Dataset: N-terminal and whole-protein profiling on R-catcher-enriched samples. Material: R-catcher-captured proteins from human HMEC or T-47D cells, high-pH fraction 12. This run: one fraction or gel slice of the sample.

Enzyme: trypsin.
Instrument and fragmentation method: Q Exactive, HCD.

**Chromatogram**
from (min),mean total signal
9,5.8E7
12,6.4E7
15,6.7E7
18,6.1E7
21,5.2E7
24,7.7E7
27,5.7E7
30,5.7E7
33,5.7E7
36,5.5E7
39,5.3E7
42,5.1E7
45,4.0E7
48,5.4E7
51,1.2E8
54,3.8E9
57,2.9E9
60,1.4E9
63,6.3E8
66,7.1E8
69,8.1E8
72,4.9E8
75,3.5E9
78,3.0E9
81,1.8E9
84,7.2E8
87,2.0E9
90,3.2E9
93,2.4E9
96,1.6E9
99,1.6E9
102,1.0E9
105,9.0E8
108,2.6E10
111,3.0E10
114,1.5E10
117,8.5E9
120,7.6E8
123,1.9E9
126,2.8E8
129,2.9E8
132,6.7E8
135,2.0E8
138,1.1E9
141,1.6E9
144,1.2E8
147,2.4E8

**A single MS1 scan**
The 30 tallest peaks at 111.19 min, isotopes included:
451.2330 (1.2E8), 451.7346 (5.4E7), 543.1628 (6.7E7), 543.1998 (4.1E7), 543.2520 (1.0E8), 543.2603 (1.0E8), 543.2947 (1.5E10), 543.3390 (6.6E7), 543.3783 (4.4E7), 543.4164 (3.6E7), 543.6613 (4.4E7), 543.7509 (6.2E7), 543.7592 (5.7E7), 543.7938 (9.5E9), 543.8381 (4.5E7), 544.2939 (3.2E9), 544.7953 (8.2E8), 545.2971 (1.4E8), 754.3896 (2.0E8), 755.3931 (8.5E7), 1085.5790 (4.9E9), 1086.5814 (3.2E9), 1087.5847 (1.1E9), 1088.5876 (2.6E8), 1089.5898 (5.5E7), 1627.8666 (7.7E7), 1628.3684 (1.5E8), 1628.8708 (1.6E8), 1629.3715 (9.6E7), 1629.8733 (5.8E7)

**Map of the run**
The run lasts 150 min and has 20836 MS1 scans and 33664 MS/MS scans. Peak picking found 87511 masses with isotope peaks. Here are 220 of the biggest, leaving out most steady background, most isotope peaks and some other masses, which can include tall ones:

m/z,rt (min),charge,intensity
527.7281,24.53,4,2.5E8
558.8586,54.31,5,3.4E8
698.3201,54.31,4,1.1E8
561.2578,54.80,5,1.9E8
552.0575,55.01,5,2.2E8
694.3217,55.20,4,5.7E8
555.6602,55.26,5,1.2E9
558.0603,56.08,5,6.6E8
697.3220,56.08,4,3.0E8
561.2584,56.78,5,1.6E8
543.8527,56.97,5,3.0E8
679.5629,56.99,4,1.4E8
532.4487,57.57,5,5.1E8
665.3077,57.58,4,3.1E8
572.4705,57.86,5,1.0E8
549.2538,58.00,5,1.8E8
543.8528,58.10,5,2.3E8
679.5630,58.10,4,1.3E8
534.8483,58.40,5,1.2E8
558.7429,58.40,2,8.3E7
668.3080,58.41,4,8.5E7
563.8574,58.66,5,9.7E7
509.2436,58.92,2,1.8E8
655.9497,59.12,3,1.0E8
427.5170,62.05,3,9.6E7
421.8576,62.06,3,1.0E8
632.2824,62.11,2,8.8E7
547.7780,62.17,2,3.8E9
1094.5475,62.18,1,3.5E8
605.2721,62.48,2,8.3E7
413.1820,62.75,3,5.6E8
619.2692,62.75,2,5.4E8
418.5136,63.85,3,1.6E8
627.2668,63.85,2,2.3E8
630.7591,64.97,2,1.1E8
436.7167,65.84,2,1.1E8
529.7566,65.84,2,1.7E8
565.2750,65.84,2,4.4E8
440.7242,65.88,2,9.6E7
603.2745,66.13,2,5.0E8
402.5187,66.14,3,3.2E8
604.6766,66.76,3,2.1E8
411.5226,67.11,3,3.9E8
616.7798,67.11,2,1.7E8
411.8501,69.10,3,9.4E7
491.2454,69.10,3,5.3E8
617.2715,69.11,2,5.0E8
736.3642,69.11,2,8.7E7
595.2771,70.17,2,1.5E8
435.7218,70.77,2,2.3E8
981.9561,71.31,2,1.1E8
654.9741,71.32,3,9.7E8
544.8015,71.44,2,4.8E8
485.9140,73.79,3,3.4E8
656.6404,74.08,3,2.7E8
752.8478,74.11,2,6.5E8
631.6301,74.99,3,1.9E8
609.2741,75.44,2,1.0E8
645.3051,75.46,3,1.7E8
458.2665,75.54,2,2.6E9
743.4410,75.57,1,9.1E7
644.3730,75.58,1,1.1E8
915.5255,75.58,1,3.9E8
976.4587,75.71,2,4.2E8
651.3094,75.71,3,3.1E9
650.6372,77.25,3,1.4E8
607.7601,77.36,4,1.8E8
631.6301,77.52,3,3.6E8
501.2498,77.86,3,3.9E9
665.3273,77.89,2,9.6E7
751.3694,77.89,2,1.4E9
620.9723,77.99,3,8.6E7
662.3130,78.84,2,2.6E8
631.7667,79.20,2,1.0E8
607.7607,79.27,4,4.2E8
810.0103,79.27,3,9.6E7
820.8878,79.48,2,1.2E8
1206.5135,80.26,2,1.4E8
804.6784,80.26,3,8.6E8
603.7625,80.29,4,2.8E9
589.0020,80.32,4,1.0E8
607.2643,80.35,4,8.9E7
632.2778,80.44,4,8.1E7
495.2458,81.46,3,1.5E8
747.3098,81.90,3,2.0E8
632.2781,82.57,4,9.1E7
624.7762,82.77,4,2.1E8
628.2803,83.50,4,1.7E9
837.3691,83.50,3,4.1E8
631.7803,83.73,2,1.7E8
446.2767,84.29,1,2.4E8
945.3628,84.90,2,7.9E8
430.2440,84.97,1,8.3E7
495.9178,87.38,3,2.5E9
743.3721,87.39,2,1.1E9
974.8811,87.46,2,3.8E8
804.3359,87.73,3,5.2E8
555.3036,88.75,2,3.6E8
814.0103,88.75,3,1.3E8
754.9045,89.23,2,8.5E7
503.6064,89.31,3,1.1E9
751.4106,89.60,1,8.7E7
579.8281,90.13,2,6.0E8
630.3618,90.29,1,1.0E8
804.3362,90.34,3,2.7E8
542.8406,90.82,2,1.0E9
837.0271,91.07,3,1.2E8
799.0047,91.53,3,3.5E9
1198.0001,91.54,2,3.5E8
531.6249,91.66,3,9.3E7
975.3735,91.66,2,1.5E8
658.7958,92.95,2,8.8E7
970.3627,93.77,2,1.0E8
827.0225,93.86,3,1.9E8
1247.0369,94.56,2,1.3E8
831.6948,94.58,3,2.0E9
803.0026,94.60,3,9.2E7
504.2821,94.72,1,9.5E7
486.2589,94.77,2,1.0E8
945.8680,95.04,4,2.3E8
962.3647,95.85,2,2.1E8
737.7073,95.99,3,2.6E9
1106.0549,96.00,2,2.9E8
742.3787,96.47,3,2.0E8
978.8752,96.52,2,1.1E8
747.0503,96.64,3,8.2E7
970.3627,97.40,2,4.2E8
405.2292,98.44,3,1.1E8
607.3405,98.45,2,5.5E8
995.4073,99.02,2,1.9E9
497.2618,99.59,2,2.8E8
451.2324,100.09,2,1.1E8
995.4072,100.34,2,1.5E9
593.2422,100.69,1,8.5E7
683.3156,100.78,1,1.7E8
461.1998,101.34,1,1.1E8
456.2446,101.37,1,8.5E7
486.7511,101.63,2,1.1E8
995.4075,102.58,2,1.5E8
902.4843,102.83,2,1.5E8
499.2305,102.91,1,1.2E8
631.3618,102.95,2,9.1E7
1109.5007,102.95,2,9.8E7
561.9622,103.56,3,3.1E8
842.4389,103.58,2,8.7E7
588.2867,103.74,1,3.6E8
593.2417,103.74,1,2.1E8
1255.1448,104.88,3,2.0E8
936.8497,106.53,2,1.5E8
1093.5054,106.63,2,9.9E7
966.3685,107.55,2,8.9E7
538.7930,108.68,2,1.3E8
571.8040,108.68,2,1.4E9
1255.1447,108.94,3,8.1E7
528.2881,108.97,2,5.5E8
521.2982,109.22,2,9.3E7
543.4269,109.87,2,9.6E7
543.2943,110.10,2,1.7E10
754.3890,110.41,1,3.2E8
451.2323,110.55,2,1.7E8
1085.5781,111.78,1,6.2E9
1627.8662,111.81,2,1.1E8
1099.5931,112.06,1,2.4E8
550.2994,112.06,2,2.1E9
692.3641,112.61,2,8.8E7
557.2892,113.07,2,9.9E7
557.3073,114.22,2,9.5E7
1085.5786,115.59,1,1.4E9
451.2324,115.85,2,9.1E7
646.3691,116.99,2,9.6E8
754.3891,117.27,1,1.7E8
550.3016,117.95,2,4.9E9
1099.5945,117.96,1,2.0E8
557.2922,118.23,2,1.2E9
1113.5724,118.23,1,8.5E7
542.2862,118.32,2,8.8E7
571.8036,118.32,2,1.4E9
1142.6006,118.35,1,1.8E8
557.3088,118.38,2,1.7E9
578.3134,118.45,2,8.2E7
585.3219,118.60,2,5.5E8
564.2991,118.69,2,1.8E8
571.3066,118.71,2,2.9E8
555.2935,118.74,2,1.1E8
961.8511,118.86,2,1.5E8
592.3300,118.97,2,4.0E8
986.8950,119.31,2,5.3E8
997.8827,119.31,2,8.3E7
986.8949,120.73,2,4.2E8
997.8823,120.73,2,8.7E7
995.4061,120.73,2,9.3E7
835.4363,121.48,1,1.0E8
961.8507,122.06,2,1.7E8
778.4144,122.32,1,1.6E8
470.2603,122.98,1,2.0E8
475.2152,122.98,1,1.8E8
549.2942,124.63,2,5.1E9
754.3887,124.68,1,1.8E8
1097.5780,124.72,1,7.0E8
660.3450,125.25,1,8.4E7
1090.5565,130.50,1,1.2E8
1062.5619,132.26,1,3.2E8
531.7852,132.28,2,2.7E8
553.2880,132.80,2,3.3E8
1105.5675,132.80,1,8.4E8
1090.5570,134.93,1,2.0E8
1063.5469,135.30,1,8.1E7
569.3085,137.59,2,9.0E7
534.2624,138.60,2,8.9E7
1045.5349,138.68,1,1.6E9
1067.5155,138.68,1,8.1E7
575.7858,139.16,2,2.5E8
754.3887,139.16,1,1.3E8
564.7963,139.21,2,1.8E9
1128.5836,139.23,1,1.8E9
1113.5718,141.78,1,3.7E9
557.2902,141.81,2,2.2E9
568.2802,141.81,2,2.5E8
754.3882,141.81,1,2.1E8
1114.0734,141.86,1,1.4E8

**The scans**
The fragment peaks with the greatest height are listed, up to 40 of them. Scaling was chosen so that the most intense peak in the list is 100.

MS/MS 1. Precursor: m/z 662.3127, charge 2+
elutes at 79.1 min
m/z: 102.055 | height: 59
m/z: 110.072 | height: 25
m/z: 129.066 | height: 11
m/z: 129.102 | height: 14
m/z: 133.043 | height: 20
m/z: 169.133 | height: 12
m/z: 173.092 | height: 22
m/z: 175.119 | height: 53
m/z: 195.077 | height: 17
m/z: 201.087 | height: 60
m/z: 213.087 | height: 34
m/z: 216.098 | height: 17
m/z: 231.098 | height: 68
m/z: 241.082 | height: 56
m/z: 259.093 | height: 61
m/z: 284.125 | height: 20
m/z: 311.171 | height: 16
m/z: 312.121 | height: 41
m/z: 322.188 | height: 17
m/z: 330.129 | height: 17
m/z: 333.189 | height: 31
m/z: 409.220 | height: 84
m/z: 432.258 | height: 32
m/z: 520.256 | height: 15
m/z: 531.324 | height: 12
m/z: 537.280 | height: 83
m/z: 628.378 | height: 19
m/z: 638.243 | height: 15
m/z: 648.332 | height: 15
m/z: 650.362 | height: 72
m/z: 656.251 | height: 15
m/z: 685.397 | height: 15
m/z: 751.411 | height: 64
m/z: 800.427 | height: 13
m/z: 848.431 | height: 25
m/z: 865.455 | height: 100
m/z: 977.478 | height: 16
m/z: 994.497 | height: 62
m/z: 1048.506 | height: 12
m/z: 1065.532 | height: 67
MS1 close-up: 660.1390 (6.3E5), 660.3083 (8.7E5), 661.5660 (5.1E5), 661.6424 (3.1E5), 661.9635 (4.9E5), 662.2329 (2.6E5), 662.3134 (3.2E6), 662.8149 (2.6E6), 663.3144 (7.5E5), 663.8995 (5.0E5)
Best hit: EEAENTLQSFR, probability 99%
Peak annotations:
m/z: 102.055 | height: 59 | assignment: a1
m/z: 110.072 | height: 25 | assignment: ?
m/z: 129.066 | height: 11 | assignment: ?
m/z: 129.102 | height: 14 | assignment: ?
m/z: 133.043 | height: 20 | assignment: ?
m/z: 169.133 | height: 12 | assignment: ?
m/z: 173.092 | height: 22 | assignment: internal-EA-CO
m/z: 175.119 | height: 53 | assignment: y1
m/z: 195.077 | height: 17 | assignment: ?
m/z: 201.087 | height: 60 | assignment: internal-EA
m/z: 213.087 | height: 34 | assignment: ?
m/z: 216.098 | height: 17 | assignment: internal-NT
m/z: 231.098 | height: 68 | assignment: a2
m/z: 241.082 | height: 56 | assignment: b2-H2O
m/z: 259.093 | height: 61 | assignment: b2
m/z: 284.125 | height: 20 | assignment: ?
m/z: 311.171 | height: 16 | assignment: ?
m/z: 312.121 | height: 41 | assignment: b3-H2O
m/z: 322.188 | height: 17 | assignment: y2
m/z: 330.129 | height: 17 | assignment: b3
m/z: 333.189 | height: 31 | assignment: ?
m/z: 409.220 | height: 84 | assignment: y3
m/z: 432.258 | height: 32 | assignment: ?
m/z: 520.256 | height: 15 | assignment: y4-NH3
m/z: 531.324 | height: 12 | assignment: ?
m/z: 537.280 | height: 83 | assignment: y4
m/z: 628.378 | height: 19 | assignment: ?
m/z: 638.243 | height: 15 | assignment: ?
m/z: 648.332 | height: 15 | assignment: ?
m/z: 650.362 | height: 72 | assignment: y5
m/z: 656.251 | height: 15 | assignment: b6-H2O
m/z: 685.397 | height: 15 | assignment: ?
m/z: 751.411 | height: 64 | assignment: y6
m/z: 800.427 | height: 13 | assignment: ?
m/z: 848.431 | height: 25 | assignment: y7-NH3
m/z: 865.455 | height: 100 | assignment: y7
m/z: 977.478 | height: 16 | assignment: y8-NH3
m/z: 994.497 | height: 62 | assignment: y8
m/z: 1048.506 | height: 12 | assignment: y9-NH3
m/z: 1065.532 | height: 67 | assignment: y9

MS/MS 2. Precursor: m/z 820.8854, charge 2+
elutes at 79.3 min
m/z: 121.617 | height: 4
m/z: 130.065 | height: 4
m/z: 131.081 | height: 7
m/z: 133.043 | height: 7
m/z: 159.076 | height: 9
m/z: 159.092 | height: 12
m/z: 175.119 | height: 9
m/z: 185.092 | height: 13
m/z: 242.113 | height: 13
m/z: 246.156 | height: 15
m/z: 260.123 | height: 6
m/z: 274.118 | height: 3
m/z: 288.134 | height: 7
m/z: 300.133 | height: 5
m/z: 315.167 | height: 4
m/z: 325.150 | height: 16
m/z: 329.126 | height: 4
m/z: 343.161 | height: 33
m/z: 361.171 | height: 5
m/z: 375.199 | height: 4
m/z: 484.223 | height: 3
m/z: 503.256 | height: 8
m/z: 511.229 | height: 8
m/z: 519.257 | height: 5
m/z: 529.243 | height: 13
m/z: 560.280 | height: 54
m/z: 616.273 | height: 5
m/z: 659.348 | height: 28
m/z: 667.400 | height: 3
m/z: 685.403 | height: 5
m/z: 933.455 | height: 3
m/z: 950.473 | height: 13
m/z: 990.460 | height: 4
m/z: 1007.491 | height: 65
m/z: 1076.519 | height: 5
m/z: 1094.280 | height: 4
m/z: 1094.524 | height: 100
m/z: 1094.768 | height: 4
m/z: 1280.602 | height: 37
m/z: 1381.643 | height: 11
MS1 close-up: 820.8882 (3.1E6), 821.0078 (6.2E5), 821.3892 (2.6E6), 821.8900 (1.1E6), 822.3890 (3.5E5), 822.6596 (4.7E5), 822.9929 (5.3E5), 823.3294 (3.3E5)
Best hit: SATTWSGQYVGGAEAR, probability 99%
Peak annotations:
m/z: 121.617 | height: 4 | assignment: ?
m/z: 130.065 | height: 4 | assignment: ?
m/z: 131.081 | height: 7 | assignment: a2
m/z: 133.043 | height: 7 | assignment: ?
m/z: 159.076 | height: 9 | assignment: b2
m/z: 159.092 | height: 12 | assignment: imm(W)
m/z: 175.119 | height: 9 | assignment: y1
m/z: 185.092 | height: 13 | assignment: ?
m/z: 242.113 | height: 13 | assignment: b3-H2O
m/z: 246.156 | height: 15 | assignment: y2
m/z: 260.123 | height: 6 | assignment: b3
m/z: 274.118 | height: 3 | assignment: internal-WS
m/z: 288.134 | height: 7 | assignment: internal-TW
m/z: 300.133 | height: 5 | assignment: ?
m/z: 315.167 | height: 4 | assignment: ?
m/z: 325.150 | height: 16 | assignment: ?
m/z: 329.126 | height: 4 | assignment: ?
m/z: 343.161 | height: 33 | assignment: b4-H2O
m/z: 361.171 | height: 5 | assignment: b4
m/z: 375.199 | height: 4 | assignment: y3
m/z: 484.223 | height: 3 | assignment: ?
m/z: 503.256 | height: 8 | assignment: y5
m/z: 511.229 | height: 8 | assignment: ?
m/z: 519.257 | height: 5 | assignment: ?
m/z: 529.243 | height: 13 | assignment: b5-H2O
m/z: 560.280 | height: 54 | assignment: y6
m/z: 616.273 | height: 5 | assignment: b6-H2O
m/z: 659.348 | height: 28 | assignment: y7
m/z: 667.400 | height: 3 | assignment: ?
m/z: 685.403 | height: 5 | assignment: ?
m/z: 933.455 | height: 3 | assignment: ?
m/z: 950.473 | height: 13 | assignment: y9
m/z: 990.460 | height: 4 | assignment: y10-NH3
m/z: 1007.491 | height: 65 | assignment: y10
m/z: 1076.519 | height: 5 | assignment: y11-H2O
m/z: 1094.280 | height: 4 | assignment: ?
m/z: 1094.524 | height: 100 | assignment: y11
m/z: 1094.768 | height: 4 | assignment: ?
m/z: 1280.602 | height: 37 | assignment: y12
m/z: 1381.643 | height: 11 | assignment: y13

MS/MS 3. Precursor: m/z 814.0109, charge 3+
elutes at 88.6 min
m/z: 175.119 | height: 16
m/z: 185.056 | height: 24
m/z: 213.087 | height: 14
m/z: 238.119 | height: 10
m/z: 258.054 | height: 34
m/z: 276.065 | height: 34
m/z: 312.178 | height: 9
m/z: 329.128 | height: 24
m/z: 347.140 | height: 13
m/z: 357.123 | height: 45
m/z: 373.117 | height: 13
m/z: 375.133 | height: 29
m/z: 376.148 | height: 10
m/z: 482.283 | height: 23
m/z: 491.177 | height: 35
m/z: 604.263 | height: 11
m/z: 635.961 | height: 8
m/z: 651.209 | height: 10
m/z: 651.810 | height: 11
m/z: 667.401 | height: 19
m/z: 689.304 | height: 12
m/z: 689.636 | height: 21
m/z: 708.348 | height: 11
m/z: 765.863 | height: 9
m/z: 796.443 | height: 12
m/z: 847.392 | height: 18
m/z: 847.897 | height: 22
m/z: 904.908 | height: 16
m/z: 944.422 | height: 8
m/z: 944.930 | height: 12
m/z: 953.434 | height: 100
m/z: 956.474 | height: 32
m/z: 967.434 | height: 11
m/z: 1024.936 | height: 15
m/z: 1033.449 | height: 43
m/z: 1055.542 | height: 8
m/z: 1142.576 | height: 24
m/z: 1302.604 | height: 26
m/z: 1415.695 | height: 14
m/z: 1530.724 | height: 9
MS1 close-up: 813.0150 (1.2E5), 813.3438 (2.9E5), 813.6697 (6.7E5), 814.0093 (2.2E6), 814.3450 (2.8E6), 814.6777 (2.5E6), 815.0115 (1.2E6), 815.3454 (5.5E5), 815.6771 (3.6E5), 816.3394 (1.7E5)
Best hit: (+27.99)-C(+57.02)SVC(+57.02)PDYDLC(+57.02)SVC(+57.02)EGKGLHR, probability 80%; C(+57.02)S(+27.99)VC(+57.02)PDYDLC(+57.02)SVC(+57.02)EGKGLHR, probability 10%
Peak annotations (top candidate):
m/z: 175.119 | height: 16 | assignment: y1
m/z: 185.056 | height: 24 | assignment: ?
m/z: 213.087 | height: 14 | assignment: internal-PD
m/z: 238.119 | height: 10 | assignment: ?
m/z: 258.054 | height: 34 | assignment: b2-H2O
m/z: 276.065 | height: 34 | assignment: b2
m/z: 312.178 | height: 9 | assignment: y2
m/z: 329.128 | height: 24 | assignment: ?
m/z: 347.140 | height: 13 | assignment: a3
m/z: 357.123 | height: 45 | assignment: b3-H2O
m/z: 373.117 | height: 13 | assignment: internal-C(+57.02)PD
m/z: 375.133 | height: 29 | assignment: b3
m/z: 376.148 | height: 10 | assignment: internal-PDY
m/z: 482.283 | height: 23 | assignment: y4
m/z: 491.177 | height: 35 | assignment: internal-PDYD
m/z: 604.263 | height: 11 | assignment: internal-PDYDL
m/z: 635.961 | height: 8 | assignment: ?
m/z: 651.209 | height: 10 | assignment: ?
m/z: 651.810 | height: 11 | assignment: y11^2
m/z: 667.401 | height: 19 | assignment: y6
m/z: 689.304 | height: 12 | assignment: y17^3
m/z: 689.636 | height: 21 | assignment: y17^3+i
m/z: 708.348 | height: 11 | assignment: y12^2
m/z: 765.863 | height: 9 | assignment: y13^2
m/z: 796.443 | height: 12 | assignment: y7
m/z: 847.392 | height: 18 | assignment: y14^2
m/z: 847.897 | height: 22 | assignment: y14^2+i
m/z: 904.908 | height: 16 | assignment: y15^2
m/z: 944.422 | height: 8 | assignment: y16-H2O^2
m/z: 944.930 | height: 12 | assignment: y16-H2O^2+i
m/z: 953.434 | height: 100 | assignment: y16^2
m/z: 956.474 | height: 32 | assignment: y8
m/z: 967.434 | height: 11 | assignment: ?
m/z: 1024.936 | height: 15 | assignment: y17-NH3^2
m/z: 1033.449 | height: 43 | assignment: y17^2
m/z: 1055.542 | height: 8 | assignment: y9
m/z: 1142.576 | height: 24 | assignment: y10
m/z: 1302.604 | height: 26 | assignment: y11
m/z: 1415.695 | height: 14 | assignment: y12
m/z: 1530.724 | height: 9 | assignment: y13

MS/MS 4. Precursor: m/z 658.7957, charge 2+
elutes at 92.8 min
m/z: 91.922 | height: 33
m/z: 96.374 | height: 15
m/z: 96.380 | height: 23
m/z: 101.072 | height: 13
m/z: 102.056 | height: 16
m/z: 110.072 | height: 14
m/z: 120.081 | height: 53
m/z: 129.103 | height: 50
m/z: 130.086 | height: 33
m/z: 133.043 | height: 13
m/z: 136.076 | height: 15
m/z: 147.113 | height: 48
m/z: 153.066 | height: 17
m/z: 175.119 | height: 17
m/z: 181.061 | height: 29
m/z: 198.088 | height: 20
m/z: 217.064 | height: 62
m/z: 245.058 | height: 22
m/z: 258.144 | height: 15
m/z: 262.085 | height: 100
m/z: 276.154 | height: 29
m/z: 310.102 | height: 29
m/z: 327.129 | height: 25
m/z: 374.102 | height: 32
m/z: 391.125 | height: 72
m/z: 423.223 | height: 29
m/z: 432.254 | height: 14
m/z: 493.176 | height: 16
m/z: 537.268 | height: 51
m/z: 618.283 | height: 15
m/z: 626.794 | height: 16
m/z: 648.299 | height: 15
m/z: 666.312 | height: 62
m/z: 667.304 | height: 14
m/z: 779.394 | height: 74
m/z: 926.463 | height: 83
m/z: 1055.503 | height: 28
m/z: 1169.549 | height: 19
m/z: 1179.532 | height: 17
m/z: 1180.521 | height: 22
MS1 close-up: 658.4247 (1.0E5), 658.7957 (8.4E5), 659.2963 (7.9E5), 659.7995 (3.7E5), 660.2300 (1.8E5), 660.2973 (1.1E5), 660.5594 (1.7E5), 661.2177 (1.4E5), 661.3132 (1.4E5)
Best hit: M(+15.99)NEFLENFEK, probability 99%
Peak annotations:
m/z: 91.922 | height: 33 | assignment: ?
m/z: 96.374 | height: 15 | assignment: ?
m/z: 96.380 | height: 23 | assignment: ?
m/z: 101.072 | height: 13 | assignment: ?
m/z: 102.056 | height: 16 | assignment: imm(E)
m/z: 110.072 | height: 14 | assignment: ?
m/z: 120.081 | height: 53 | assignment: imm(F)
m/z: 129.103 | height: 50 | assignment: y1-H2O
m/z: 130.086 | height: 33 | assignment: y1-NH3
m/z: 133.043 | height: 13 | assignment: ?
m/z: 136.076 | height: 15 | assignment: ?
m/z: 147.113 | height: 48 | assignment: y1
m/z: 153.066 | height: 17 | assignment: ?
m/z: 175.119 | height: 17 | assignment: ?
m/z: 181.061 | height: 29 | assignment: ?
m/z: 198.088 | height: 20 | assignment: b2-CH4SO
m/z: 217.064 | height: 62 | assignment: ?
m/z: 245.058 | height: 22 | assignment: b2-NH3
m/z: 258.144 | height: 15 | assignment: y2-H2O
m/z: 262.085 | height: 100 | assignment: b2
m/z: 276.154 | height: 29 | assignment: y2
m/z: 310.102 | height: 29 | assignment: ?
m/z: 327.129 | height: 25 | assignment: b3-CH4SO
m/z: 374.102 | height: 32 | assignment: b3-NH3
m/z: 391.125 | height: 72 | assignment: b3
m/z: 423.223 | height: 29 | assignment: y3
m/z: 432.254 | height: 14 | assignment: ?
m/z: 493.176 | height: 16 | assignment: ?
m/z: 537.268 | height: 51 | assignment: y4
m/z: 618.283 | height: 15 | assignment: ?
m/z: 626.794 | height: 16 | assignment: prec-CH4SO^2
m/z: 648.299 | height: 15 | assignment: y5-H2O
m/z: 666.312 | height: 62 | assignment: y5
m/z: 667.304 | height: 14 | assignment: ?
m/z: 779.394 | height: 74 | assignment: y6
m/z: 926.463 | height: 83 | assignment: y7
m/z: 1055.503 | height: 28 | assignment: y8
m/z: 1169.549 | height: 19 | assignment: y9
m/z: 1179.532 | height: 17 | assignment: ?
m/z: 1180.521 | height: 22 | assignment: ?

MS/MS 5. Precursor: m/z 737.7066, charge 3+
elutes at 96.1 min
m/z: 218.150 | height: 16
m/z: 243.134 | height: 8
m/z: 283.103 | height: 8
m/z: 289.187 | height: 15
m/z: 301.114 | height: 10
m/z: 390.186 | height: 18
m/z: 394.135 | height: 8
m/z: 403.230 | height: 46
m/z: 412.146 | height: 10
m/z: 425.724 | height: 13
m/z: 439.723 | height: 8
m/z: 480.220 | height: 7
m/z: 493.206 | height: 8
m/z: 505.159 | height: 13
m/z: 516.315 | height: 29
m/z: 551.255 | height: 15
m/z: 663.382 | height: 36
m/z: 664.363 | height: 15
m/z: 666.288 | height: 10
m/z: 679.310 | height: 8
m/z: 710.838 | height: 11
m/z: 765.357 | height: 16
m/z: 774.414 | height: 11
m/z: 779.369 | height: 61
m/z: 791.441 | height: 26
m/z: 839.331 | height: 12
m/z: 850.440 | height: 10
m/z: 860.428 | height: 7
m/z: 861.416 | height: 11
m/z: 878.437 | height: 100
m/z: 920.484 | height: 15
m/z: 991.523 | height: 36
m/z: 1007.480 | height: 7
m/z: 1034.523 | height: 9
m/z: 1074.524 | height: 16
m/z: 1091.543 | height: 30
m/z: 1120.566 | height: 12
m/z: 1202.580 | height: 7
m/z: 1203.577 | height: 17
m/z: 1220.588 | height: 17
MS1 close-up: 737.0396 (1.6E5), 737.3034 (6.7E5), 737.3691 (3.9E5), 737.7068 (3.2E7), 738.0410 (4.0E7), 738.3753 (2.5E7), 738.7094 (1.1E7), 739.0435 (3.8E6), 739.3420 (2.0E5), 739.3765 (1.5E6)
Best hit: LGEHNIDVLEGNEQFINAAK, probability 99%
Peak annotations:
m/z: 218.150 | height: 16 | assignment: y2
m/z: 243.134 | height: 8 | assignment: internal-LE
m/z: 283.103 | height: 8 | assignment: internal-EGN-H2O
m/z: 289.187 | height: 15 | assignment: y3
m/z: 301.114 | height: 10 | assignment: internal-EGN
m/z: 390.186 | height: 18 | assignment: b7^2
m/z: 394.135 | height: 8 | assignment: ?
m/z: 403.230 | height: 46 | assignment: y4
m/z: 412.146 | height: 10 | assignment: ?
m/z: 425.724 | height: 13 | assignment: ?
m/z: 439.723 | height: 8 | assignment: b8^2
m/z: 480.220 | height: 7 | assignment: internal-HNID
m/z: 493.206 | height: 8 | assignment: ?
m/z: 505.159 | height: 13 | assignment: ?
m/z: 516.315 | height: 29 | assignment: y5
m/z: 551.255 | height: 15 | assignment: b5
m/z: 663.382 | height: 36 | assignment: y6
m/z: 664.363 | height: 15 | assignment: ?
m/z: 666.288 | height: 10 | assignment: ?
m/z: 679.310 | height: 8 | assignment: ?
m/z: 710.838 | height: 11 | assignment: b13^2
m/z: 765.357 | height: 16 | assignment: ?
m/z: 774.414 | height: 11 | assignment: y7-NH3
m/z: 779.369 | height: 61 | assignment: b7
m/z: 791.441 | height: 26 | assignment: y7
m/z: 839.331 | height: 12 | assignment: ?
m/z: 850.440 | height: 10 | assignment: a8
m/z: 860.428 | height: 7 | assignment: b8-H2O
m/z: 861.416 | height: 11 | assignment: b8-NH3
m/z: 878.437 | height: 100 | assignment: b8
m/z: 920.484 | height: 15 | assignment: y8
m/z: 991.523 | height: 36 | assignment: b9
m/z: 1007.480 | height: 7 | assignment: ?
m/z: 1034.523 | height: 9 | assignment: y9
m/z: 1074.524 | height: 16 | assignment: y10-NH3
m/z: 1091.543 | height: 30 | assignment: y10
m/z: 1120.566 | height: 12 | assignment: b10
m/z: 1202.580 | height: 7 | assignment: y11-H2O
m/z: 1203.577 | height: 17 | assignment: ?
m/z: 1220.588 | height: 17 | assignment: y11

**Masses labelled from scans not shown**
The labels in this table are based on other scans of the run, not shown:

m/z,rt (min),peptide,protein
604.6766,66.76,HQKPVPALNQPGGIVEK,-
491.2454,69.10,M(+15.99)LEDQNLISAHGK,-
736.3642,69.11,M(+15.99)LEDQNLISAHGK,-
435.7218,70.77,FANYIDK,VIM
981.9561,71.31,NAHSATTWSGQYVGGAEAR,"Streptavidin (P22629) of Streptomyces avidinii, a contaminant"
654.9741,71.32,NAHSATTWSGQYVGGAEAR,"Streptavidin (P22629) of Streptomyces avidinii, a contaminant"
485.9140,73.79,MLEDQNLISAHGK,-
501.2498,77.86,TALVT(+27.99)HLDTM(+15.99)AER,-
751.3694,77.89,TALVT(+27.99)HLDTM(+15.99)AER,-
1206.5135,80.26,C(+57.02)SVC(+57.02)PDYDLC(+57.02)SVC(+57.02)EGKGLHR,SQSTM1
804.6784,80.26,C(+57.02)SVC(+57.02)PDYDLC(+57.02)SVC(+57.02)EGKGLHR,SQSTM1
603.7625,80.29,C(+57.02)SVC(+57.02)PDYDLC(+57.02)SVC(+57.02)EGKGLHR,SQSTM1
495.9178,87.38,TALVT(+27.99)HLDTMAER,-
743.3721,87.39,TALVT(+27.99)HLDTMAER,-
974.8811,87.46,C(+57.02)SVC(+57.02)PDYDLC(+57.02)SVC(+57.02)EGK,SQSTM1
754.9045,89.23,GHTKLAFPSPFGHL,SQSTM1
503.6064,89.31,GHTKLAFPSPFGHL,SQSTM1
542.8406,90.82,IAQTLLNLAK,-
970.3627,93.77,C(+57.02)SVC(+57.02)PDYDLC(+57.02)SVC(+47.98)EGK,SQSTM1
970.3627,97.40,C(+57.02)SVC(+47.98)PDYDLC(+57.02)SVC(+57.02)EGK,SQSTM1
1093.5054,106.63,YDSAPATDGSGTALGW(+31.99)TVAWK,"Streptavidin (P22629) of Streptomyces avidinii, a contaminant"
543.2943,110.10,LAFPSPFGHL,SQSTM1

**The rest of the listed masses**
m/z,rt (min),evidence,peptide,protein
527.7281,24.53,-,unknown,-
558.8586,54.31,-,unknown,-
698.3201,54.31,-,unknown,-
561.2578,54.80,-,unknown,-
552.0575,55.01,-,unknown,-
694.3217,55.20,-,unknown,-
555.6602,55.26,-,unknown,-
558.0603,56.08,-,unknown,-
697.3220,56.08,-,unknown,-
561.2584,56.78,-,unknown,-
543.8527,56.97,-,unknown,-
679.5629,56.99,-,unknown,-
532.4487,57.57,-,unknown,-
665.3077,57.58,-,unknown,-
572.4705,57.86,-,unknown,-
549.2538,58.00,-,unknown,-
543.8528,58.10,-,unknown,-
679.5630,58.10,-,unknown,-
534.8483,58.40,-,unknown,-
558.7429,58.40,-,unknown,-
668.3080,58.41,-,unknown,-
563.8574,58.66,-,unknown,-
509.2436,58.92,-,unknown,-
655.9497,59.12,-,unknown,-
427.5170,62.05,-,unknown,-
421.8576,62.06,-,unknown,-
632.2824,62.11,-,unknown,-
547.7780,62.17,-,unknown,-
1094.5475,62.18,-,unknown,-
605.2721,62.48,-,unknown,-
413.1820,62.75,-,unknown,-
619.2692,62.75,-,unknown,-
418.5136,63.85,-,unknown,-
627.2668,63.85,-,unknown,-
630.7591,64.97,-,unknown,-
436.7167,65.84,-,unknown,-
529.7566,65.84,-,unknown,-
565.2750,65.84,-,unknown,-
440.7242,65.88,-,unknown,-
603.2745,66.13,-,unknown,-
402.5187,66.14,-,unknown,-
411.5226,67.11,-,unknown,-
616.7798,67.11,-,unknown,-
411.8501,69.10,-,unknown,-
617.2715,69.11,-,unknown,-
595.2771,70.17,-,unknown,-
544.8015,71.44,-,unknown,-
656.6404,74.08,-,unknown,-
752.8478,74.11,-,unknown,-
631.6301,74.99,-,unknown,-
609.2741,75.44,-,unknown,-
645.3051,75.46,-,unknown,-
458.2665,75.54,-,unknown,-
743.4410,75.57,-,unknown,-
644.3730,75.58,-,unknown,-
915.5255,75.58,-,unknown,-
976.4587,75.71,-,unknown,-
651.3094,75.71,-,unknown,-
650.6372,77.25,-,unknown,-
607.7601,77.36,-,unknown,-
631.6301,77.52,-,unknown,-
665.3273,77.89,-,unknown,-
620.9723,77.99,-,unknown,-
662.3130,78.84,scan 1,EEAENTLQSFR,VIM
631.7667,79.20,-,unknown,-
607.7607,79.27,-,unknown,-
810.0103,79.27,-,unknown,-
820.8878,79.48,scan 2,SATTWSGQYVGGAEAR,"Streptavidin (P22629) of Streptomyces avidinii, a contaminant"
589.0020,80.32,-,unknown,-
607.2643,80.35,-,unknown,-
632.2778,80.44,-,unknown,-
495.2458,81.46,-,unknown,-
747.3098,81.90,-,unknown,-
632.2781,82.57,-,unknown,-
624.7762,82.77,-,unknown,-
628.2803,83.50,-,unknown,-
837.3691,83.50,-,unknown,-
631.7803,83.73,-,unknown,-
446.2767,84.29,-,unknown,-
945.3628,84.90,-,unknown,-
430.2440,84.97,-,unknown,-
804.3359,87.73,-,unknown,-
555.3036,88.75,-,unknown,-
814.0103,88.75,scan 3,(+27.99)-C(+57.02)SVC(+57.02)PDYDLC(+57.02)SVC(+57.02)EGKGLHR (site uncertain),SQSTM1
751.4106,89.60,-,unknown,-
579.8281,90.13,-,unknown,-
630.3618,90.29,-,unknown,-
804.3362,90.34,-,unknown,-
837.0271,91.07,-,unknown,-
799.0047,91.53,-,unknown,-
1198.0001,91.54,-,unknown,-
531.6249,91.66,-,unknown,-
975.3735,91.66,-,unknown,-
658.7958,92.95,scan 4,M(+15.99)NEFLENFEK,NIPSNAP3A
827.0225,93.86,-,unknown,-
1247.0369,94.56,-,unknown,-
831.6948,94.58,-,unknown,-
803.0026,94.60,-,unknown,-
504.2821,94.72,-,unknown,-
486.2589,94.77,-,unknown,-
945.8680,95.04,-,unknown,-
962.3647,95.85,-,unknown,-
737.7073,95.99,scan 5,LGEHNIDVLEGNEQFINAAK,"Trypsin (P00761) of Sus scrofa, a contaminant"
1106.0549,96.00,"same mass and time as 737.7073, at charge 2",LGEHNIDVLEGNEQFINAAK,"Trypsin (P00761) of Sus scrofa, a contaminant"
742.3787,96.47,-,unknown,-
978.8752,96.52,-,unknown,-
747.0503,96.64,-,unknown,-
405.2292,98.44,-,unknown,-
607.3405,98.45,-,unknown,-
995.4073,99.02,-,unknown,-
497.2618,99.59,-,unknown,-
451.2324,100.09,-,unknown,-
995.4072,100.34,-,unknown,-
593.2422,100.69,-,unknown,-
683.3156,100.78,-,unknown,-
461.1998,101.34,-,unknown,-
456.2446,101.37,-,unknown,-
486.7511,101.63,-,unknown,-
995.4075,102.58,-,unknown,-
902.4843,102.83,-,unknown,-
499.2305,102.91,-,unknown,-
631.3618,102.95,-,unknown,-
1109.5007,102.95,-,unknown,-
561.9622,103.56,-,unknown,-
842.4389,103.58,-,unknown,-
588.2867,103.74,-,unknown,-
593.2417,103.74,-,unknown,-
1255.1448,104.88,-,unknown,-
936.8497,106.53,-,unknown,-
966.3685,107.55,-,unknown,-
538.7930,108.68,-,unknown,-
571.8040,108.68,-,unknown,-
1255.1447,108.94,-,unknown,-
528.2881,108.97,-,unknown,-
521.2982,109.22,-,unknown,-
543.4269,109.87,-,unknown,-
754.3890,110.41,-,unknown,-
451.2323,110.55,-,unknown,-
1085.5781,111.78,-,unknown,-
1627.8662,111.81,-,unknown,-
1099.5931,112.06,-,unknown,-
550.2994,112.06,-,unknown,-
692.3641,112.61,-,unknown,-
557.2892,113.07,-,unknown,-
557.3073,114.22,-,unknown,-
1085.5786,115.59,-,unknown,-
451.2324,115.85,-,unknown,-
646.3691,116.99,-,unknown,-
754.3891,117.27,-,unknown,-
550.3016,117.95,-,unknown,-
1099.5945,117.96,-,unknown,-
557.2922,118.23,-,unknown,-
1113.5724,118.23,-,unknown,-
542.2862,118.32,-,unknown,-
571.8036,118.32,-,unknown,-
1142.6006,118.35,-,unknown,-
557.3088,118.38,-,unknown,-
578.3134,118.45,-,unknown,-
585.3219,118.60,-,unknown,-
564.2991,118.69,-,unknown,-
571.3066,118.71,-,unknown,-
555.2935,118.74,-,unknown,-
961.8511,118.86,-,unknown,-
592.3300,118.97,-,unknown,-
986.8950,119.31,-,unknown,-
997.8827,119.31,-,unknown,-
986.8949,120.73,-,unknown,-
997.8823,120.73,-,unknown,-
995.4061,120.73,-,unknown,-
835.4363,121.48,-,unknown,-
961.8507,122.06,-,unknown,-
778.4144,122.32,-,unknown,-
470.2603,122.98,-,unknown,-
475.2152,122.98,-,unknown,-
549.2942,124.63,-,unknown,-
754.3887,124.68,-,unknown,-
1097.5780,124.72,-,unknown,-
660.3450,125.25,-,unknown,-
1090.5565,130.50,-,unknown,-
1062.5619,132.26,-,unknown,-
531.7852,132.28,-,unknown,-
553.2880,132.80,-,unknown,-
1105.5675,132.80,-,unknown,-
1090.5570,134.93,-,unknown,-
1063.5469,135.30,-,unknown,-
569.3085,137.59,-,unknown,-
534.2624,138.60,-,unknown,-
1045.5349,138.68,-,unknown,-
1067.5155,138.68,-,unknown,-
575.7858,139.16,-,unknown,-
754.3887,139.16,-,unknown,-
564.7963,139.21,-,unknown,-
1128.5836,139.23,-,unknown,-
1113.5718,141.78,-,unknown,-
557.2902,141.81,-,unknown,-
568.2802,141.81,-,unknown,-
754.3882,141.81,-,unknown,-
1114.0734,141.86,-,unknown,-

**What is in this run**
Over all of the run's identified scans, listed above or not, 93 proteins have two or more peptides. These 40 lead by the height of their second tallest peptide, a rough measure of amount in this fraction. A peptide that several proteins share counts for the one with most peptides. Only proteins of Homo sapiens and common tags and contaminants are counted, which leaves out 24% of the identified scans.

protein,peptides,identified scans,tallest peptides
"Sequestosome-1 (SQSTM1, Q13501)",21,179,1.7E10 2.8E9 1.1E9
"Vimentin (VIM, P08670)",17,22,2.6E8 2.3E8 5.5E7
"Streptavidin (P22629, Streptomyces avidinii), a common contaminant",7,36,9.7E8 1.2E8 9.9E7
"Trypsin (P00761, Sus scrofa), a common contaminant",7,20,2.6E9 5.5E7 1.2E7
"Delta-1-pyrroline-5-carboxylate dehydrogenase, mitochondrial (ALDH4A1, P30038)",4,6,3.0E7 2.7E7 8.6E6
"Keratin, type I cytoskeletal 9 (KRT9, P35527), a common contaminant",5,9,2.7E7 1.9E7 1.6E7
"Keratin, type I cytoskeletal 10 (KRT10, P13645), a common contaminant",2,2,2.8E7 1.4E7
"Endoplasmic reticulum chaperone BiP (HSPA5, P11021)",4,5,9.1E6 8.4E6 1.6E6
"Alpha-aminoadipic semialdehyde dehydrogenase (ALDH7A1, P49419)",3,5,2.2E7 7.7E6 9.7E5
"Cathepsin B (CTSB, P07858)",3,5,1.5E7 6.8E6 1.1E6
"Short/branched chain specific acyl-CoA dehydrogenase, mitochondrial (ACADSB, P45954)",2,2,1.1E7 6.1E6
"Heat shock 70 kDa protein 1A (HSPA1A, P0DMV8)",5,6,3.1E7 5.4E6 2.1E6
"Single-stranded DNA-binding protein, mitochondrial (SSBP1, Q04837)",2,3,8.6E6 5.2E6
"Early endosome antigen 1 (EEA1, Q15075)",6,8,5.1E6 5.1E6 4.5E6
"Histone H2A type 1-A (H2AC1, Q96QV6) (or a close relative)",2,2,5.5E6 4.5E6
"Laminin subunit beta-3 (LAMB3, Q13751)",4,5,7.4E6 4.4E6 9.5E5
"Laminin subunit gamma-2 (LAMC2, Q13753)",3,3,5.5E6 4.2E6 3.8E6
"Propionyl-CoA carboxylase alpha chain, mitochondrial (PCCA, P05165)",3,3,5.2E6 3.8E6 8.0E5
"Peroxiredoxin-4 (PRDX4, Q13162)",2,2,3.6E6 3.4E6
"Keratin, type I cytoskeletal 18 (KRT18, P05783)",4,4,7.9E6 3.3E6 2.2E6
"Isocitrate dehydrogenase [NAD] subunit beta, mitochondrial (IDH3B, O43837)",2,3,4.2E6 3.2E6
"Putative nucleoside diphosphate kinase (NME2P1, O60361) (or a close relative)",2,3,9.5E6 3.1E6
"Actin, cytoplasmic 1 (ACTB, P60709) (or a close relative)",6,8,7.1E6 2.6E6 1.8E6
"Large ribosomal subunit protein mL37 (MRPL37, Q9BZE1)",3,3,5.2E6 2.6E6 7.5E5
"Proteasome subunit beta type-1 (PSMB1, P20618)",2,3,2.9E6 2.6E6
"Heat shock protein HSP 90-beta (HSP90AB1, P08238) (or a close relative)",3,3,4.6E6 2.3E6 1.1E6
"Elongation factor Tu, mitochondrial (TUFM, P49411)",2,3,2.5E6 2.2E6
"Proteasome subunit alpha type-7 (PSMA7, O14818)",2,2,5.2E6 2.1E6
"Peroxiredoxin-1 (PRDX1, Q06830)",5,5,2.1E6 2.0E6 1.7E6
"Heterogeneous nuclear ribonucleoprotein L (HNRNPL, P14866)",2,2,3.1E6 2.0E6
"Histone H2B type 3-B (H2BC26, Q8N257) (or a close relative)",3,4,3.2E6 1.9E6 7.1E5
"Histone H3.3 (H3-3A, P84243) (or a close relative)",2,2,6.3E6 1.9E6
"Serine--tRNA ligase, mitochondrial (SARS2, Q9NP81)",3,3,3.2E6 1.8E6 1.2E6
"Laminin subunit alpha-3 (LAMA3, Q16787)",2,2,6.0E6 1.8E6
"Protein disulfide-isomerase (P4HB, P07237)",4,5,3.0E6 1.7E6 1.6E6
"Neuroblast differentiation-associated protein AHNAK (AHNAK, Q09666)",4,4,3.6E6 1.7E6 9.7E5
"Large ribosomal subunit protein mL38 (MRPL38, Q96DV4)",3,4,1.7E6 1.6E6 1.1E6
"Histone H4 (H4C1, P62805)",3,3,7.3E6 1.6E6 1.1E6
"Serine/threonine-protein phosphatase PP1-alpha catalytic subunit (PPP1CA, P62136)",3,3,1.7E6 1.6E6 1.1E6
"Protein MEMO1 (MEMO1, Q9Y316)",2,2,2.2E6 1.6E6